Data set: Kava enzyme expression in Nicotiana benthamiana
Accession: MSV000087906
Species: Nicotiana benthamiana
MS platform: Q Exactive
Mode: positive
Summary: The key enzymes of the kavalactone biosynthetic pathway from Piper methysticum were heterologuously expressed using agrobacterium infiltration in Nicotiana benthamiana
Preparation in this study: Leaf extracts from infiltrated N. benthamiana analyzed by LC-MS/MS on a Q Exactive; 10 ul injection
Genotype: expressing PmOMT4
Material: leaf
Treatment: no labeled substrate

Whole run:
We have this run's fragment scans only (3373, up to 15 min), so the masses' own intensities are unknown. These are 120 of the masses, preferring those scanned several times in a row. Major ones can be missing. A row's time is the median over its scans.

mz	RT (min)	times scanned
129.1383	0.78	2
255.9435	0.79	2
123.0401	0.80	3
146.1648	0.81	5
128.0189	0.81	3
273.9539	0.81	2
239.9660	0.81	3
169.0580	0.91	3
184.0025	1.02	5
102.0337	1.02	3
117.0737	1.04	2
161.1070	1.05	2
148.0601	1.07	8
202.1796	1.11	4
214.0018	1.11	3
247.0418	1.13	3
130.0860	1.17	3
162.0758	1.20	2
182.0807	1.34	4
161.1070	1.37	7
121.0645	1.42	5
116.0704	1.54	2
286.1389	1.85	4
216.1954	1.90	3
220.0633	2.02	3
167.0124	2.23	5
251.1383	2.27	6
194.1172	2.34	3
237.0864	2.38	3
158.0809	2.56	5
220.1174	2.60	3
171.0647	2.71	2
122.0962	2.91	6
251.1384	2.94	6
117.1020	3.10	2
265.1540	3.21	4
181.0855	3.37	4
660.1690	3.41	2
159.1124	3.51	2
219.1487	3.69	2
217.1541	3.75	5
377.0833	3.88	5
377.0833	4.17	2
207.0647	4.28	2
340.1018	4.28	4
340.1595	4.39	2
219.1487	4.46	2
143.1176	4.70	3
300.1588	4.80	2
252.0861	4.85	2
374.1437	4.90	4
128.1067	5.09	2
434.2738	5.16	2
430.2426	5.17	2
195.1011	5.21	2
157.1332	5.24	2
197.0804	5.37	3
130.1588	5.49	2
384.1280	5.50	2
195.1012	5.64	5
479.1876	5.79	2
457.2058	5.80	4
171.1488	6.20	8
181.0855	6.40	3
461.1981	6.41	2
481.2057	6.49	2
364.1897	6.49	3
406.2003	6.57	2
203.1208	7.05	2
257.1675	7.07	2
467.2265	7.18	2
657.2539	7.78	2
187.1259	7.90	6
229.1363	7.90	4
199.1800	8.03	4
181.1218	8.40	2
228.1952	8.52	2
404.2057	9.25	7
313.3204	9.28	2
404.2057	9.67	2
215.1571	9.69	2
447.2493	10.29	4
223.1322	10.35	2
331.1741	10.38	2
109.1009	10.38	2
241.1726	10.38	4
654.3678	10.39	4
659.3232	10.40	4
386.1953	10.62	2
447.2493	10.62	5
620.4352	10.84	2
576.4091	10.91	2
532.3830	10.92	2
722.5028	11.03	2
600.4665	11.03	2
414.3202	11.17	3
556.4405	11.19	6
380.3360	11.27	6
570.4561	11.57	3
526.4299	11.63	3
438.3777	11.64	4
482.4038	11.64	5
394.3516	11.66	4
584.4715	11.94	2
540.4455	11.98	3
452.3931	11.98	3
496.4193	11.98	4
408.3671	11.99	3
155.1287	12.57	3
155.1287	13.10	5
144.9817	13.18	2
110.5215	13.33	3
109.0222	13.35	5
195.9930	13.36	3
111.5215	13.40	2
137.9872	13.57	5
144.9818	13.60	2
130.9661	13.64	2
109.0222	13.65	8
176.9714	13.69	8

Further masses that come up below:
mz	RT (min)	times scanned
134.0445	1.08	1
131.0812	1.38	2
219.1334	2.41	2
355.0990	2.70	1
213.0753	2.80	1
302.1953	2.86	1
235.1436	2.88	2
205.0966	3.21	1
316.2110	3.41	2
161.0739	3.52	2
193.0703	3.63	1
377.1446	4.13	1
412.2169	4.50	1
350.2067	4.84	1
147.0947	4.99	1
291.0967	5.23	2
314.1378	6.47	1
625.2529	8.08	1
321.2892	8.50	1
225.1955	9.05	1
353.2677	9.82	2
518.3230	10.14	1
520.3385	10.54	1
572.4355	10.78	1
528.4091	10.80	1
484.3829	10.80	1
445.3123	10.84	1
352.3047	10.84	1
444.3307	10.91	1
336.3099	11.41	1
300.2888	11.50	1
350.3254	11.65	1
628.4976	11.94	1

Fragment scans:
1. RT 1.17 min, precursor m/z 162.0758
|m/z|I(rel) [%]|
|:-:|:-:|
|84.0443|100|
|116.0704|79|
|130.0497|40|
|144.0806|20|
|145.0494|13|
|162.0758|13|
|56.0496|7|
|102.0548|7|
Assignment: Glutamic acid gamma methyl ester, C6H11NO4, [M+H]+, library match (level 2). SMILES COC(=O)CCC(N)C(=O)O.
Peaks:
- 56.0496 C3H6N+
- 84.0443 C4H6NO+ (C2H6O3 lost)
- 102.0548 C4H8NO2+ (*CCC(N)C(=O)O)
- 116.0704 C5H10NO2+ (CH2O2 lost)
- 130.0497 C5H8NO3+ (CH4O lost)
- 145.0494 C6H9O4+ (NH3 lost)
- 162.0758 precursor

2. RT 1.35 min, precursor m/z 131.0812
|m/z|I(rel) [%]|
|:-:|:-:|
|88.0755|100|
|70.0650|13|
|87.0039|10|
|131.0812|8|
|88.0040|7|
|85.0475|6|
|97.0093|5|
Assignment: [M+H]+ of C5H10N2O2, probably morpholine-4-carboxamide, NC(=O)N1CCOCC1.
Peaks:
- 70.0650 C4H8N+ (CH3NO2 lost)
- 88.0755 C4H10NO+ (HNCO lost)
- 131.0812 precursor
Structure candidates for C5H10N2O2 [M+H]+, most likely first:
- morpholine-4-carboxamide, NC(=O)N1CCOCC1 0.75
- 4-(hydroxymethyl)-5-methylimidazolidin-2-one, CC1NC(=O)NC1CO 0.03
- something else 0.22

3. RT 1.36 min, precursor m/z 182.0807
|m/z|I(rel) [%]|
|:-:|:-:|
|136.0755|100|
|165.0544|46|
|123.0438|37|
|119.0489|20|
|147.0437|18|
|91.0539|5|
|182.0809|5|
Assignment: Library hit: Tyrosine; C9H11NO3; [M+H]+; NC(Cc1ccc(O)cc1)C(=O)O. Compound class: Organic acids and derivatives > Carboxylic acids and derivatives.
Peaks:
- 91.0539 C7H7+ (C2H5NO3 lost)
- 119.0489 C8H7O+ (CH5NO2 lost)
- 123.0438 C7H7O2+ (C2H5NO lost)
- 136.0755 C8H10NO+ (CH2O2 lost)
- 147.0437 C9H7O2+ (H2O + NH3 lost)
- 165.0544 C9H9O3+ (NH3 lost)
- 182.0809 precursor

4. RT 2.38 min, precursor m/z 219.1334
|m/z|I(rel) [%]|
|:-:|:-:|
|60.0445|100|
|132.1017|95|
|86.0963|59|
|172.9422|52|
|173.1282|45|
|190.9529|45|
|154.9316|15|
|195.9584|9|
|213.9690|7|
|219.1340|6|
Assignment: Tentatively Serylleucine, CC(C)CC(NC(=O)C(N)CO)C(=O)O or a related isomer (C9H18N2O4, [M+H]+). Likely class: Carboxylic acids and derivatives.
Peaks:
- 60.0445 C2H6NO+
- 86.0963 C5H12N+
- 132.1017 C6H14NO2+ (C3H5NO2 lost)
- 173.1282 C8H17N2O2+ (CH2O2 lost)
- 219.1340 precursor

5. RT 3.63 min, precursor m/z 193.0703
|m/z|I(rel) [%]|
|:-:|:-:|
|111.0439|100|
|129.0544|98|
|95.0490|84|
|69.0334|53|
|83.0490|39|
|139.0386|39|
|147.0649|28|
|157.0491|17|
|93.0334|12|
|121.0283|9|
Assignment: Putatively Quinic acid (C7H12O6, [M+H]+): O=C(O)C1(O)CC(O)C(O)C(O)C1.
Peaks:
- 69.0334 C4H5O+
- 83.0490 C5H7O+
- 93.0334 C6H5O+
- 95.0490 C6H7O+
- 111.0439 C6H7O2+
- 121.0283 C7H5O2+
- 129.0544 C6H9O3+ (CH2O2 + H2O lost)
- 139.0386 C7H7O3+ (3 H2O lost)
- 147.0649 C6H11O4+ (CH2O2 lost)
- 157.0491 C7H9O4+ (2 H2O lost)

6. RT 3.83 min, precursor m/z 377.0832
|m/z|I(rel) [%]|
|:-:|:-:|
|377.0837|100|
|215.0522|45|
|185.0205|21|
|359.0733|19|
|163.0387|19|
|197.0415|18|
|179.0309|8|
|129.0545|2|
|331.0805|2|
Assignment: Chlorogenic Acid, C16H18O9, [M+Na]+, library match (level 2). SMILES O=C(C=Cc1ccc(O)c(O)c1)OC1CC(O)(C(=O)O)CC(O)C1O. Compound class: Organic oxygen compounds / Organooxygen compounds.
Peaks:
- 163.0387 C9H7O3+ caffeoyl acylium
- 179.0309 C7H8NaO4+
- 185.0205 C9H6NaO3+
- 197.0415 C7H10NaO5+
- 215.0522 C7H12NaO6+
- 359.0733 C16H16NaO8+ (H2O lost)
- 377.0837 precursor

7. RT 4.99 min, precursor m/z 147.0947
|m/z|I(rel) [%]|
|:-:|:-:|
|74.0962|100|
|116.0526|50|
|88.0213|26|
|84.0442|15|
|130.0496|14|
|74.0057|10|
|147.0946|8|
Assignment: [M+H]+ of C6H14N2S, probably 1,1-diethyl-3-methylthiourea, CCN(CC)C(=S)NC. Likely class: Thioureas.
Peaks:
- 74.0057 C2H4NS+ (C4H11N lost)
- 74.0962 C4H12N+ (*N(CC)CC)
- 88.0213 C3H6NS+ (C3H9N lost)
- 116.0526 C5H10NS+ (CH5N lost)
- 147.0946 precursor
Structure candidates for C6H14N2S [M+H]+, most likely first:
- 1,1-diethyl-3-methylthiourea, CCN(CC)C(=S)NC 0.73
- something else 0.27

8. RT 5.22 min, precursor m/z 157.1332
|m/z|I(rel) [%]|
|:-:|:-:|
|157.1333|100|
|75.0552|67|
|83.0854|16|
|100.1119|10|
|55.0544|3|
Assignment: Tentatively 1-cyclohexyl-3-methylurea, CNC(=O)NC1CCCCC1 (C8H16N2O, [M+H]+).
Peaks:
- 55.0544 C4H7+
- 75.0552 C2H7N2O+ (C6H10 lost)
- 83.0854 C6H11+ (C2H6N2O lost)
- 100.1119 C6H14N+ (C2H3NO lost)
- 157.1333 precursor
Structure candidates for C8H16N2O [M+H]+, most likely first:
- 1-cyclohexyl-3-methylurea, CNC(=O)NC1CCCCC1 0.61
- something else 0.39

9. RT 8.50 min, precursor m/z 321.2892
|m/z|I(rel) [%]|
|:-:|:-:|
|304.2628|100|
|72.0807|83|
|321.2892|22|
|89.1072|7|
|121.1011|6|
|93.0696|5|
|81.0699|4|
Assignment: A weak lead: FA 16:3 amide of putrescine, C20H36N2O, [M+H]+.
Peaks:
- 72.0807 C4H10N+
- 81.0699 C6H9+
- 89.1072 C4H13N2+
- 93.0696 C7H9+
- 121.1011 C9H13+
- 304.2628 C20H34NO+ (NH3 lost)
- 321.2892 precursor

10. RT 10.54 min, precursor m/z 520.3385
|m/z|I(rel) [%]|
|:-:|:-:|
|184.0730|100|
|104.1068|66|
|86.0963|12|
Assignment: Fragments are those of a lysophosphatidylcholine. Mass fits LPC 18:2, C26H50NO7P, as [M+H]+.
Peaks:
- 86.0963 C5H12N+
- 104.1068 C5H14NO+
- 184.0730 C5H15NO4P+

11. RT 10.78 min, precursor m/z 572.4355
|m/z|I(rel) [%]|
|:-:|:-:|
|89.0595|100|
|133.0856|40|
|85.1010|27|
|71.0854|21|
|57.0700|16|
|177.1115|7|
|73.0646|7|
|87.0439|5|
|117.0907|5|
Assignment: Tentatively CCCCCCCCCCOCCOCCOCCOCCOCCOCCOCCOCCOCCO or a related isomer (C28H58O10, [M+NH4]+). Likely class: Organooxygen compounds.
Peaks:
- 57.0700 C4H9+
- 71.0854 C5H11+
- 73.0646 C4H9O+
- 85.1010 C6H13+
- 87.0439 C4H7O2+
- 89.0595 C4H9O2+
- 117.0907 C6H13O2+
- 133.0856 C6H13O3+
- 177.1115 C8H17O4+

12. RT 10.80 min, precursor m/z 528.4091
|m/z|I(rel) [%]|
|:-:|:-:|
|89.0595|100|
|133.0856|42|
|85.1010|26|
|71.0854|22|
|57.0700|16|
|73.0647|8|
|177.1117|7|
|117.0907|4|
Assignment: [M+NH4]+ of C26H54O9; probably CCCCCCCCCCOCCOCCOCCOCCOCCOCCOCCOCCO or a near isomer. Likely class: Organooxygen compounds.
Peaks:
- 57.0700 C4H9+
- 71.0854 C5H11+
- 73.0647 C4H9O+
- 85.1010 C6H13+
- 89.0595 C4H9O2+
- 117.0907 C6H13O2+
- 133.0856 C6H13O3+
- 177.1117 C8H17O4+

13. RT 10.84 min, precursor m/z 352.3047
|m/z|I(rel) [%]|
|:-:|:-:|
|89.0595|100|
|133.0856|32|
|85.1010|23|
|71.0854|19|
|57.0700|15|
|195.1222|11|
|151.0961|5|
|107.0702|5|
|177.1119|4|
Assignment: Tentatively 2-[2-[2-(2-decoxyethoxy)ethoxy]ethoxy]ethanol, CCCCCCCCCCOCCOCCOCCOCCO or a related isomer (C18H38O5, [M+NH4]+). Likely class: Organooxygen compounds.
Peaks:
- 57.0700 C4H9+
- 71.0854 C5H11+
- 85.1010 C6H13+
- 107.0702 C4H11O3+
- 151.0961 C6H15O4+
- 195.1222 C8H19O5+

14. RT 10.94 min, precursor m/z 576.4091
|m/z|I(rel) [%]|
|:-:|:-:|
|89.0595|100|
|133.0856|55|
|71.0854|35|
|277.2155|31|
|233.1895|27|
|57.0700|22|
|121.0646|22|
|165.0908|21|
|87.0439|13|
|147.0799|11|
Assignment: Tentatively Anapoe-X-114, CC(C)(C)CC(C)(C)c1ccc(OCCOCCOCCOCCOCCOCCOCCOCCO)cc1 (C30H54O9, [M+NH4]+).
Peaks:
- 57.0700 C4H9+
- 71.0854 C5H11+
- 87.0439 C4H7O2+
- 89.0595 C4H9O2+
- 121.0646 C8H9O+
- 133.0856 C6H13O3+
- 147.0799 C10H11O+
- 165.0908 C10H13O2+
- 233.1895 C16H25O+
- 277.2155 C18H29O2+
Structure candidates for C30H54O9 [M+NH4]+, most likely first:
- Anapoe-X-114, CC(C)(C)CC(C)(C)c1ccc(OCCOCCOCCOCCOCCOCCOCCOCCO)cc1 0.52
- CCCCCCCCc1ccc(OCCOCCOCCOCCOCCOCCOCCOCCO)cc1 0.11
- something else 0.37

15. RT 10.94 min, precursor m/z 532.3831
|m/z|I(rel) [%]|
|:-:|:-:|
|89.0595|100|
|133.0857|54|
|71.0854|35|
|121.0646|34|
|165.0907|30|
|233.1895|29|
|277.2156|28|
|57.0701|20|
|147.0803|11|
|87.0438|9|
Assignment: [M+NH4]+ of C28H50O8, probably CC(C)(C)CC(C)(C)c1ccc(OCCOCCOCCOCCOCCOCCOCCO)cc1. Likely class: Benzene and substituted derivatives.
Peaks:
- 57.0701 C4H9+ (*C(C)(C)C)
- 71.0854 C5H11+ (*CC(C)(C)C)
- 87.0438 C4H7O2+
- 121.0646 C8H9O+
- 147.0803 C10H11O+
- 165.0907 C10H13O2+
- 233.1895 C16H25O+ (*CCOc1ccc(C(C)(C)CC(C)(C)C)cc1)
- 277.2156 C18H29O2+ (*CCOCCOc1ccc(C(C)(C)CC(C)(C)C)cc1)
Structure candidates for C28H50O8 [M+NH4]+, most likely first:
- CC(C)(C)CC(C)(C)c1ccc(OCCOCCOCCOCCOCCOCCOCCO)cc1 0.78
- something else 0.22

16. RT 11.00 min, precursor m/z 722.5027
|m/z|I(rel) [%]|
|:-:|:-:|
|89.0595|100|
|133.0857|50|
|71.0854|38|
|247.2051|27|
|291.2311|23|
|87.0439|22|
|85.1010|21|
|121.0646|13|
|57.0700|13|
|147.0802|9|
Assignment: Tentatively CCCCCCCCCc1ccc(OCCOCCOCCOCCOCCOCCOCCOCCOCCOCCOCCO)cc1 or a related isomer (C37H68O12, [M+NH4]+). Likely class: Phenol ethers.
Peaks:
- 57.0700 C4H9+
- 71.0854 C5H11+
- 85.1010 C6H13+
- 87.0439 C4H7O2+
- 89.0595 C4H9O2+
- 121.0646 C8H9O+
- 133.0857 C6H13O3+
- 147.0802 C10H11O+
- 247.2051 C17H27O+
- 291.2311 C19H31O2+
Structure candidates for C37H68O12 [M+NH4]+, most likely first:
- CCCCCCCCCc1ccc(OCCOCCOCCOCCOCCOCCOCCOCCOCCOCCOCCO)cc1 0.37
- CCCCCCC(C)(C)c1ccc(OCCOCCOCCOCCOCCOCCOCCOCCOCCOCCOCCO)cc1 0.11
- CCC(C)CCC(CC)c1ccc(OCCOCCOCCOCCOCCOCCOCCOCCOCCOCCOCCO)cc1 0.06
- something else 0.46

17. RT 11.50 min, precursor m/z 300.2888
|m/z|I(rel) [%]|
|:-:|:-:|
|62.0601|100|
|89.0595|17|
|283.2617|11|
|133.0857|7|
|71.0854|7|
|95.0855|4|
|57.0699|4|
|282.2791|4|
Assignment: [M+H]+ of Palmitoylethanolamide (C18H37NO2); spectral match. CCCCCCCCCCCCCCCC(=O)NCCO Branching and double-bond position are not determined by this spectrum. Compound class: Carboximidic acids and derivatives.
Peaks:
- 57.0699 C4H9+
- 62.0601 C2H8NO+
- 71.0854 C5H11+
- 95.0855 C7H11+
- 282.2791 C18H36NO+ (H2O lost)
- 283.2617 C18H35O2+ (NH3 lost)

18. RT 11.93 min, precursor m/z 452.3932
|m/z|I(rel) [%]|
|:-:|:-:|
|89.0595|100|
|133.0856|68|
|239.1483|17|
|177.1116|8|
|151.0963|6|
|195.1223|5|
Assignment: [M+NH4]+ of C24H50O6; probably CCCCCCCCCCCCCCOCCOCCOCCOCCOCCO or a near isomer. Likely class: Organooxygen compounds.
Peaks:
- 151.0963 C6H15O4+
- 195.1223 C8H19O5+
- 239.1483 C10H23O6+

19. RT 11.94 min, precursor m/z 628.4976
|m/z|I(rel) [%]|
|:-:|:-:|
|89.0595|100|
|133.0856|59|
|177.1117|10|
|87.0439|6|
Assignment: Tentatively CCCCCCCCCCCCCCOCCOCCOCCOCCOCCOCCOCCOCCOCCO or a related isomer (C32H66O10, [M+NH4]+). Likely class: Organooxygen compounds.
Peaks:
- 87.0439 C4H7O2+
- 89.0595 C4H9O2+
- 133.0856 C6H13O3+
- 177.1117 C8H17O4+

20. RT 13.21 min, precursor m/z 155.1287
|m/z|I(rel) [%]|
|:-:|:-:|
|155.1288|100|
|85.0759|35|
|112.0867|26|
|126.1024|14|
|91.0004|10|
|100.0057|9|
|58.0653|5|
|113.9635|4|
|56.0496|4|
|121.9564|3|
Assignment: Tentatively 1,3,6,8-tetrazatricyclo[4.3.1.13,8]undecane, C1CN2CN3CN1CN(C2)C3 or a related isomer (C7H14N4, [M+H]+).
Peaks:
- 56.0496 C3H6N+ (C4H9N3 lost)
- 58.0653 C3H8N+ (C4H7N3 lost)
- 85.0759 C4H9N2+ (C3H6N2 lost)
- 112.0867 C5H10N3+ (C2H5N lost)
- 126.1024 C6H12N3+ (CH3N lost)
- 155.1288 precursor
Structure candidates for C7H14N4 [M+H]+, most likely first:
- 1,3,6,8-tetrazatricyclo[4.3.1.13,8]undecane, C1CN2CN3CN1CN(C2)C3 0.41
- 2-methyl-1,3,5,7-tetrazatricyclo[3.3.1.13,7]decane, CC1N2CN3CN(C2)CN1C3 0.11
- something else 0.48

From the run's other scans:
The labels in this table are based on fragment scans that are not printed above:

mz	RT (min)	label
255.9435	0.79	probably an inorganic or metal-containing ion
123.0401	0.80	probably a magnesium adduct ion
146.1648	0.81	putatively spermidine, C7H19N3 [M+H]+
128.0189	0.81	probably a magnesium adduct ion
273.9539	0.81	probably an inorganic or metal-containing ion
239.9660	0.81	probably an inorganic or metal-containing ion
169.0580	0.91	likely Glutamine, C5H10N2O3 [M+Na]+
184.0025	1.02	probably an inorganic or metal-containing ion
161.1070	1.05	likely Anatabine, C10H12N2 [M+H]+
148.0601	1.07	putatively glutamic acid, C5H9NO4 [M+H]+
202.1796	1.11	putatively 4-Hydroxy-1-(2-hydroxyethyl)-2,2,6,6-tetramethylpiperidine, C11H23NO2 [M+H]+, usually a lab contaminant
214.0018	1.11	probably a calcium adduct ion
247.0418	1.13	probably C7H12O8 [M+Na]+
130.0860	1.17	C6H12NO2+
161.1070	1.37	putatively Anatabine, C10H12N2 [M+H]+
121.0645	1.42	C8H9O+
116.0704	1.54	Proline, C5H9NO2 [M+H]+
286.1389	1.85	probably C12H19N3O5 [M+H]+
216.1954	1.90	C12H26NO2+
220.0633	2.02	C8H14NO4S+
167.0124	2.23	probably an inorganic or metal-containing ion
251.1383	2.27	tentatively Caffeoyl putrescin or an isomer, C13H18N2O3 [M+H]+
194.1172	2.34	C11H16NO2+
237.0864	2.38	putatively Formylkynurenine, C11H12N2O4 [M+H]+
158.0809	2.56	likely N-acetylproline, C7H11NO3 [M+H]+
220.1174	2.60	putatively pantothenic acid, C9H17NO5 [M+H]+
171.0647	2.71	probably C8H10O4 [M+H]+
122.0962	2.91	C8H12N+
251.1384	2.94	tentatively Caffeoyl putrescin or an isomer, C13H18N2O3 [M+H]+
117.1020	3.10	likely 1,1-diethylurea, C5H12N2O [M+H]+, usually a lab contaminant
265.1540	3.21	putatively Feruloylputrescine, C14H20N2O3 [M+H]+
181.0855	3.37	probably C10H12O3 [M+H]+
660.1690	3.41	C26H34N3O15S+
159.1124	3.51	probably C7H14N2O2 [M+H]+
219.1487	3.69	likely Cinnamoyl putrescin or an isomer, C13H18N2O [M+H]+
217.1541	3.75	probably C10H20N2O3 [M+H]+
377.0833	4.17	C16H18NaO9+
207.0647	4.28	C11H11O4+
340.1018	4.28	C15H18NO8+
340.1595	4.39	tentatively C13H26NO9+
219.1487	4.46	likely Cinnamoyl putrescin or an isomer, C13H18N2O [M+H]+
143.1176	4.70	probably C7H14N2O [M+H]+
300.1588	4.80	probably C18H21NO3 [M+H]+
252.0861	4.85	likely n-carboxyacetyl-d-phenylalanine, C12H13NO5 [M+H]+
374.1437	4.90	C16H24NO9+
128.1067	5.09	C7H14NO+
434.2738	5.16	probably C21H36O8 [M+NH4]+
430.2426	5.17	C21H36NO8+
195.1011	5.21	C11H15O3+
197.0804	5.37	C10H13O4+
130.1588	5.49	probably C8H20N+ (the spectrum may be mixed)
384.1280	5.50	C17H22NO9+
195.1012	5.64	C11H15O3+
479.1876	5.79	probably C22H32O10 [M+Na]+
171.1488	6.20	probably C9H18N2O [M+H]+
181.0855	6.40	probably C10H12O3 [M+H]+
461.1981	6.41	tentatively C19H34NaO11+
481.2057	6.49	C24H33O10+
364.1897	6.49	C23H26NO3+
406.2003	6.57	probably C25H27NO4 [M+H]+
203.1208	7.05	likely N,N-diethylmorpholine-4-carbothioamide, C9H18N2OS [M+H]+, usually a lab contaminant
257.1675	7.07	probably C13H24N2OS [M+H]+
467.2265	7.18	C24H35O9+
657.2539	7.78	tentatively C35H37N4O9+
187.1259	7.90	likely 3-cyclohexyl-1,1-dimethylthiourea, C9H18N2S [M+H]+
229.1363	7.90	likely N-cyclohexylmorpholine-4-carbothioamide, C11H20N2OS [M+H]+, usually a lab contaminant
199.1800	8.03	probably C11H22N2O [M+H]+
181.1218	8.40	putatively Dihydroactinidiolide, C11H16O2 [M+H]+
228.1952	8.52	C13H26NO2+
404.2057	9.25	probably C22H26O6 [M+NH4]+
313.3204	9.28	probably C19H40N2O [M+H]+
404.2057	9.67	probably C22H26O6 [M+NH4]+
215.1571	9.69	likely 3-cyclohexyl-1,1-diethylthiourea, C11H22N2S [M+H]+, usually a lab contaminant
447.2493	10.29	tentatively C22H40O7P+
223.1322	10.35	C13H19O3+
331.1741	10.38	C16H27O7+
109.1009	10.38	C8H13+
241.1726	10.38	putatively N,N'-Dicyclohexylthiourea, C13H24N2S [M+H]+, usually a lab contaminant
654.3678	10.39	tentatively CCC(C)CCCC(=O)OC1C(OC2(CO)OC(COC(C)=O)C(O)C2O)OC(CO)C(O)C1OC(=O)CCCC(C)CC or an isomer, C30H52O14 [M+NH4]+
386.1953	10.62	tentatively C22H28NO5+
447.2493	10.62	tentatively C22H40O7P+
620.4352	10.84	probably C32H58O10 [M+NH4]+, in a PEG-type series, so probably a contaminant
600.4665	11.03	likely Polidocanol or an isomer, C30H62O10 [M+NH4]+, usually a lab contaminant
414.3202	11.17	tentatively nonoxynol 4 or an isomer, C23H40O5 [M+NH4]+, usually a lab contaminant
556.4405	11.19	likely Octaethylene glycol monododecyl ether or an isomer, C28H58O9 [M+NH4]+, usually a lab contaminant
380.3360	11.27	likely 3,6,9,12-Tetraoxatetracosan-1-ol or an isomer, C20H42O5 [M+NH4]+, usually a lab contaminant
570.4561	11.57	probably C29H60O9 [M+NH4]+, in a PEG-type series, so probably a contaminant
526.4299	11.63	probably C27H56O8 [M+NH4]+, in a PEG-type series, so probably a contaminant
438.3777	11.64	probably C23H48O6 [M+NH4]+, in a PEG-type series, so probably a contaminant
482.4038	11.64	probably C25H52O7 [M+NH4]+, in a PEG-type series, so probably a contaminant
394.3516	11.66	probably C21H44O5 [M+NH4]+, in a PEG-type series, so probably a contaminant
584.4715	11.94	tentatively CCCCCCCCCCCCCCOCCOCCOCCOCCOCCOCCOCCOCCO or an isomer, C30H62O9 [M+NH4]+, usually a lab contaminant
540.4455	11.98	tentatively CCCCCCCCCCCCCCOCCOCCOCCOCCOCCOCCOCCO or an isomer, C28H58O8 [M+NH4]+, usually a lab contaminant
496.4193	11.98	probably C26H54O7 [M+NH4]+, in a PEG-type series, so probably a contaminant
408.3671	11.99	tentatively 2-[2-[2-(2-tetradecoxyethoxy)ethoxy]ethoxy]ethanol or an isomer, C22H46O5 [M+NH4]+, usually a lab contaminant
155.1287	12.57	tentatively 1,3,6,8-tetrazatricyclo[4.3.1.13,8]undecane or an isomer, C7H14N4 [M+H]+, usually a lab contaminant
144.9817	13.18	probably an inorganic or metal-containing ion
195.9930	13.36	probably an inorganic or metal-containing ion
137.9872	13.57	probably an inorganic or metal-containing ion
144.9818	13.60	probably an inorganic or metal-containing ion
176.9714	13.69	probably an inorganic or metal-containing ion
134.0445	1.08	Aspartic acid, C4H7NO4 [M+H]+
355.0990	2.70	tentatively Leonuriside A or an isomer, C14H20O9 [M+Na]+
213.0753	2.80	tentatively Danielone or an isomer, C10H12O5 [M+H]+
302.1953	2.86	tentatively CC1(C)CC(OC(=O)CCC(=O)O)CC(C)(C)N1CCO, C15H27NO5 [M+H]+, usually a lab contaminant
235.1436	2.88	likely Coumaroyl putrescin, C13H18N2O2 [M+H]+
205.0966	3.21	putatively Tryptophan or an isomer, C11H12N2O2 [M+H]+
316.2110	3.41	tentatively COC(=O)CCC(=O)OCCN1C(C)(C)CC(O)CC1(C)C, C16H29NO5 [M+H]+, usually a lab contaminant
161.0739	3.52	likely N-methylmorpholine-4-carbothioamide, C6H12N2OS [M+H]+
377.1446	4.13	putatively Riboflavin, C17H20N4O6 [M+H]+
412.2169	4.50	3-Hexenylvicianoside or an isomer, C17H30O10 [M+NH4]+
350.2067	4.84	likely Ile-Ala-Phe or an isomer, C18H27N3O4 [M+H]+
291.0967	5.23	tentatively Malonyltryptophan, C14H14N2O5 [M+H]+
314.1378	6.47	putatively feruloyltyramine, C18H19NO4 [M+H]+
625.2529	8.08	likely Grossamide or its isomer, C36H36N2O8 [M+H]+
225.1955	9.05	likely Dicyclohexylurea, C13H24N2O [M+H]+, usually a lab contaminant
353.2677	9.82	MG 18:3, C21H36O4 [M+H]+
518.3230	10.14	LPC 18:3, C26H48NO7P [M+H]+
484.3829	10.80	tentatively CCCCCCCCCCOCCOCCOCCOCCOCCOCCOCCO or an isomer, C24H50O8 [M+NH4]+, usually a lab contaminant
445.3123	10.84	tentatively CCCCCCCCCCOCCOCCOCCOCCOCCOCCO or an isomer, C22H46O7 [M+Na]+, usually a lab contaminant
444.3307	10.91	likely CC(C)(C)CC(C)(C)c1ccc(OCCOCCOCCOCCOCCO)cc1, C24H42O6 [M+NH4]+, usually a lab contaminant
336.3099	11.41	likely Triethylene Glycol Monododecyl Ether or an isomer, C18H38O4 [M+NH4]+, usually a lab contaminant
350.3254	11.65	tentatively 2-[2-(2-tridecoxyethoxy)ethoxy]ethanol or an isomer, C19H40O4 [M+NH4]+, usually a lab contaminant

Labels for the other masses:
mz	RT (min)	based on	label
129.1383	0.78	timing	probably [M+H-NH3]+ of the molecule that gives 146.1648 (putatively spermidine)
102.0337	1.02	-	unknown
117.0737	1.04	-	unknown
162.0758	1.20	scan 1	putatively Glutamic acid gamma methyl ester, C6H11NO4 [M+H]+
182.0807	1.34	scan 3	putatively Tyrosine, C9H11NO3 [M+H]+
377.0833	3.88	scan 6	putatively Chlorogenic Acid, C16H18O9 [M+Na]+
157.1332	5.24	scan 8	tentatively 1-cyclohexyl-3-methylurea, C8H16N2O [M+H]+, usually a lab contaminant
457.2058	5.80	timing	probably [M+H]+ of the molecule that gives 479.1876 (C22H32O10)
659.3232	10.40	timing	probably [M+Na]+ of the molecule that gives 654.3678 (C30H52O14)
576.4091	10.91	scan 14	tentatively Anapoe-X-114, C30H54O9 [M+NH4]+, usually a lab contaminant
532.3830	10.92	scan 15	likely CC(C)(C)CC(C)(C)c1ccc(OCCOCCOCCOCCOCCOCCOCCO)cc1, C28H50O8 [M+NH4]+, usually a lab contaminant
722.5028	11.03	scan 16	tentatively CCCCCCCCCc1ccc(OCCOCCOCCOCCOCCOCCOCCOCCOCCOCCOCCO)cc1 or an isomer, C37H68O12 [M+NH4]+, usually a lab contaminant
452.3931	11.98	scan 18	likely CCCCCCCCCCCCCCOCCOCCOCCOCCOCCO or an isomer, C24H50O6 [M+NH4]+, usually a lab contaminant
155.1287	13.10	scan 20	tentatively 1,3,6,8-tetrazatricyclo[4.3.1.13,8]undecane or an isomer, C7H14N4 [M+H]+, usually a lab contaminant
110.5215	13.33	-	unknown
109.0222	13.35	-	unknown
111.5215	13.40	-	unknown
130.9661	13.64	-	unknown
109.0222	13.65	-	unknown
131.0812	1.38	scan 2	likely morpholine-4-carboxamide, C5H10N2O2 [M+H]+
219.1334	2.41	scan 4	tentatively Serylleucine or an isomer, C9H18N2O4 [M+H]+
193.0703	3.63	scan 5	putatively Quinic acid, C7H12O6 [M+H]+
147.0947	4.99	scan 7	likely 1,1-diethyl-3-methylthiourea, C6H14N2S [M+H]+
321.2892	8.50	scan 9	tentatively FA 16:3 amide of putrescine, C20H36N2O [M+H]+
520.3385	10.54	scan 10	LPC 18:2, C26H50NO7P [M+H]+
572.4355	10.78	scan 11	tentatively CCCCCCCCCCOCCOCCOCCOCCOCCOCCOCCOCCOCCO or an isomer, C28H58O10 [M+NH4]+, usually a lab contaminant
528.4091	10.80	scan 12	likely CCCCCCCCCCOCCOCCOCCOCCOCCOCCOCCOCCO or an isomer, C26H54O9 [M+NH4]+, usually a lab contaminant
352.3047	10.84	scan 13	tentatively 2-[2-[2-(2-decoxyethoxy)ethoxy]ethoxy]ethanol or an isomer, C18H38O5 [M+NH4]+, usually a lab contaminant
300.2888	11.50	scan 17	putatively Palmitoylethanolamide or an isomer, C18H37NO2 [M+H]+
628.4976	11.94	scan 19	tentatively CCCCCCCCCCCCCCOCCOCCOCCOCCOCCOCCOCCOCCOCCO or an isomer, C32H66O10 [M+NH4]+, usually a lab contaminant

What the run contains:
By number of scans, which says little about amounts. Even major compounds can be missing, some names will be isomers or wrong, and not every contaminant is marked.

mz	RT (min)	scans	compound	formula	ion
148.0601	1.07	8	putatively glutamic acid	C5H9NO4	[M+H]+
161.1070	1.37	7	putatively Anatabine	C10H12N2	[M+H]+
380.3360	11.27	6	likely 3,6,9,12-Tetraoxatetracosan-1-ol or an isomer, usually a lab contaminant	C20H42O5	[M+NH4]+
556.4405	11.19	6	likely Octaethylene glycol monododecyl ether or an isomer, usually a lab contaminant	C28H58O9	[M+NH4]+
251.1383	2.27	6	tentatively Caffeoyl putrescin or an isomer	C13H18N2O3	[M+H]+
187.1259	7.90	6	likely 3-cyclohexyl-1,1-dimethylthiourea	C9H18N2S	[M+H]+
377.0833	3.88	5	putatively Chlorogenic Acid	C16H18O9	[M+Na]+
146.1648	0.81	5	putatively spermidine	C7H19N3	[M+H]+
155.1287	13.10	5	tentatively 1,3,6,8-tetrazatricyclo[4.3.1.13,8]undecane or an isomer, usually a lab contaminant	C7H14N4	[M+H]+
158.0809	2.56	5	likely N-acetylproline	C7H11NO3	[M+H]+
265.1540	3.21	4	putatively Feruloylputrescine	C14H20N2O3	[M+H]+
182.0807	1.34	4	putatively Tyrosine	C9H11NO3	[M+H]+
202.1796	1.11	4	putatively 4-Hydroxy-1-(2-hydroxyethyl)-2,2,6,6-tetramethylpiperidine, usually a lab contaminant	C11H23NO2	[M+H]+
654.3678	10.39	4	tentatively CCC(C)CCCC(=O)OC1C(OC2(CO)OC(COC(C)=O)C(O)C2O)OC(CO)C(O)C1OC(=O)CCCC(C)CC or an isomer	C30H52O14	[M+NH4]+
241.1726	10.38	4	putatively N,N'-Dicyclohexylthiourea, usually a lab contaminant	C13H24N2S	[M+H]+
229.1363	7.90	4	likely N-cyclohexylmorpholine-4-carbothioamide, usually a lab contaminant	C11H20N2OS	[M+H]+
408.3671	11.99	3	tentatively 2-[2-[2-(2-tetradecoxyethoxy)ethoxy]ethoxy]ethanol or an isomer, usually a lab contaminant	C22H46O5	[M+NH4]+
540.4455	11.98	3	tentatively CCCCCCCCCCCCCCOCCOCCOCCOCCOCCOCCOCCO or an isomer, usually a lab contaminant	C28H58O8	[M+NH4]+
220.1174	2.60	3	putatively pantothenic acid	C9H17NO5	[M+H]+
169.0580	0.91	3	likely Glutamine	C5H10N2O3	[M+Na]+
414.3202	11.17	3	tentatively nonoxynol 4 or an isomer, usually a lab contaminant	C23H40O5	[M+NH4]+
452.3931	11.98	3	likely CCCCCCCCCCCCCCOCCOCCOCCOCCOCCO or an isomer, usually a lab contaminant	C24H50O6	[M+NH4]+
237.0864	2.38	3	putatively Formylkynurenine	C11H12N2O4	[M+H]+
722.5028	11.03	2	tentatively CCCCCCCCCc1ccc(OCCOCCOCCOCCOCCOCCOCCOCCOCCOCCOCCO)cc1 or an isomer, usually a lab contaminant	C37H68O12	[M+NH4]+
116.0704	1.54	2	Proline	C5H9NO2	[M+H]+
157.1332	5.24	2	tentatively 1-cyclohexyl-3-methylurea, usually a lab contaminant	C8H16N2O	[M+H]+
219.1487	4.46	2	likely Cinnamoyl putrescin or an isomer	C13H18N2O	[M+H]+
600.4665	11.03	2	likely Polidocanol or an isomer, usually a lab contaminant	C30H62O10	[M+NH4]+
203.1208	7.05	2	likely N,N-diethylmorpholine-4-carbothioamide, usually a lab contaminant	C9H18N2OS	[M+H]+
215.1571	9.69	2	likely 3-cyclohexyl-1,1-diethylthiourea, usually a lab contaminant	C11H22N2S	[M+H]+
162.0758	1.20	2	putatively Glutamic acid gamma methyl ester	C6H11NO4	[M+H]+
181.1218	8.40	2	putatively Dihydroactinidiolide	C11H16O2	[M+H]+
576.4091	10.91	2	tentatively Anapoe-X-114, usually a lab contaminant	C30H54O9	[M+NH4]+
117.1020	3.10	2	likely 1,1-diethylurea, usually a lab contaminant	C5H12N2O	[M+H]+
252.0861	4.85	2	likely n-carboxyacetyl-d-phenylalanine	C12H13NO5	[M+H]+
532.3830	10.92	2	likely CC(C)(C)CC(C)(C)c1ccc(OCCOCCOCCOCCOCCOCCOCCO)cc1, usually a lab contaminant	C28H50O8	[M+NH4]+
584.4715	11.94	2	tentatively CCCCCCCCCCCCCCOCCOCCOCCOCCOCCOCCOCCOCCO or an isomer, usually a lab contaminant	C30H62O9	[M+NH4]+
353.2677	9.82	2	MG 18:3	C21H36O4	[M+H]+
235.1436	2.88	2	likely Coumaroyl putrescin	C13H18N2O2	[M+H]+
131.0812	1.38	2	likely morpholine-4-carboxamide	C5H10N2O2	[M+H]+
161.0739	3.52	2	likely N-methylmorpholine-4-carbothioamide	C6H12N2OS	[M+H]+
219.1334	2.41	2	tentatively Serylleucine or an isomer	C9H18N2O4	[M+H]+
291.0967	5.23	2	tentatively Malonyltryptophan	C14H14N2O5	[M+H]+
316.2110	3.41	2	tentatively COC(=O)CCC(=O)OCCN1C(C)(C)CC(O)CC1(C)C, usually a lab contaminant	C16H29NO5	[M+H]+
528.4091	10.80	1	likely CCCCCCCCCCOCCOCCOCCOCCOCCOCCOCCOCCO or an isomer, usually a lab contaminant	C26H54O9	[M+NH4]+
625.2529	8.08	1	likely Grossamide or its isomer	C36H36N2O8	[M+H]+
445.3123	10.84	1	tentatively CCCCCCCCCCOCCOCCOCCOCCOCCOCCO or an isomer, usually a lab contaminant	C22H46O7	[M+Na]+
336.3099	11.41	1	likely Triethylene Glycol Monododecyl Ether or an isomer, usually a lab contaminant	C18H38O4	[M+NH4]+
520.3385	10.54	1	LPC 18:2	C26H50NO7P	[M+H]+
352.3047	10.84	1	tentatively 2-[2-[2-(2-decoxyethoxy)ethoxy]ethoxy]ethanol or an isomer, usually a lab contaminant	C18H38O5	[M+NH4]+
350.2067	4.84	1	likely Ile-Ala-Phe or an isomer	C18H27N3O4	[M+H]+
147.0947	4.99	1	likely 1,1-diethyl-3-methylthiourea	C6H14N2S	[M+H]+
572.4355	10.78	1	tentatively CCCCCCCCCCOCCOCCOCCOCCOCCOCCOCCOCCOCCO or an isomer, usually a lab contaminant	C28H58O10	[M+NH4]+
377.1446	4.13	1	putatively Riboflavin	C17H20N4O6	[M+H]+
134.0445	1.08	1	Aspartic acid	C4H7NO4	[M+H]+
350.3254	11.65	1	tentatively 2-[2-(2-tridecoxyethoxy)ethoxy]ethanol or an isomer, usually a lab contaminant	C19H40O4	[M+NH4]+
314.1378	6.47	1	putatively feruloyltyramine	C18H19NO4	[M+H]+
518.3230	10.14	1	LPC 18:3	C26H48NO7P	[M+H]+
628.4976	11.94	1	tentatively CCCCCCCCCCCCCCOCCOCCOCCOCCOCCOCCOCCOCCOCCO or an isomer, usually a lab contaminant	C32H66O10	[M+NH4]+
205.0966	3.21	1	putatively Tryptophan or an isomer	C11H12N2O2	[M+H]+
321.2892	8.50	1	tentatively FA 16:3 amide of putrescine	C20H36N2O	[M+H]+
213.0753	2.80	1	tentatively Danielone or an isomer	C10H12O5	[M+H]+
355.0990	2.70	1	tentatively Leonuriside A or an isomer	C14H20O9	[M+Na]+
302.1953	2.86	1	tentatively CC1(C)CC(OC(=O)CCC(=O)O)CC(C)(C)N1CCO, usually a lab contaminant	C15H27NO5	[M+H]+
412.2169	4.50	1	3-Hexenylvicianoside or an isomer	C17H30O10	[M+NH4]+
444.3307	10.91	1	likely CC(C)(C)CC(C)(C)c1ccc(OCCOCCOCCOCCOCCO)cc1, usually a lab contaminant	C24H42O6	[M+NH4]+
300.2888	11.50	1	putatively Palmitoylethanolamide or an isomer	C18H37NO2	[M+H]+
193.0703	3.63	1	putatively Quinic acid	C7H12O6	[M+H]+
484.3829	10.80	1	tentatively CCCCCCCCCCOCCOCCOCCOCCOCCOCCOCCO or an isomer, usually a lab contaminant	C24H50O8	[M+NH4]+
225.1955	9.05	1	likely Dicyclohexylurea, usually a lab contaminant	C13H24N2O	[M+H]+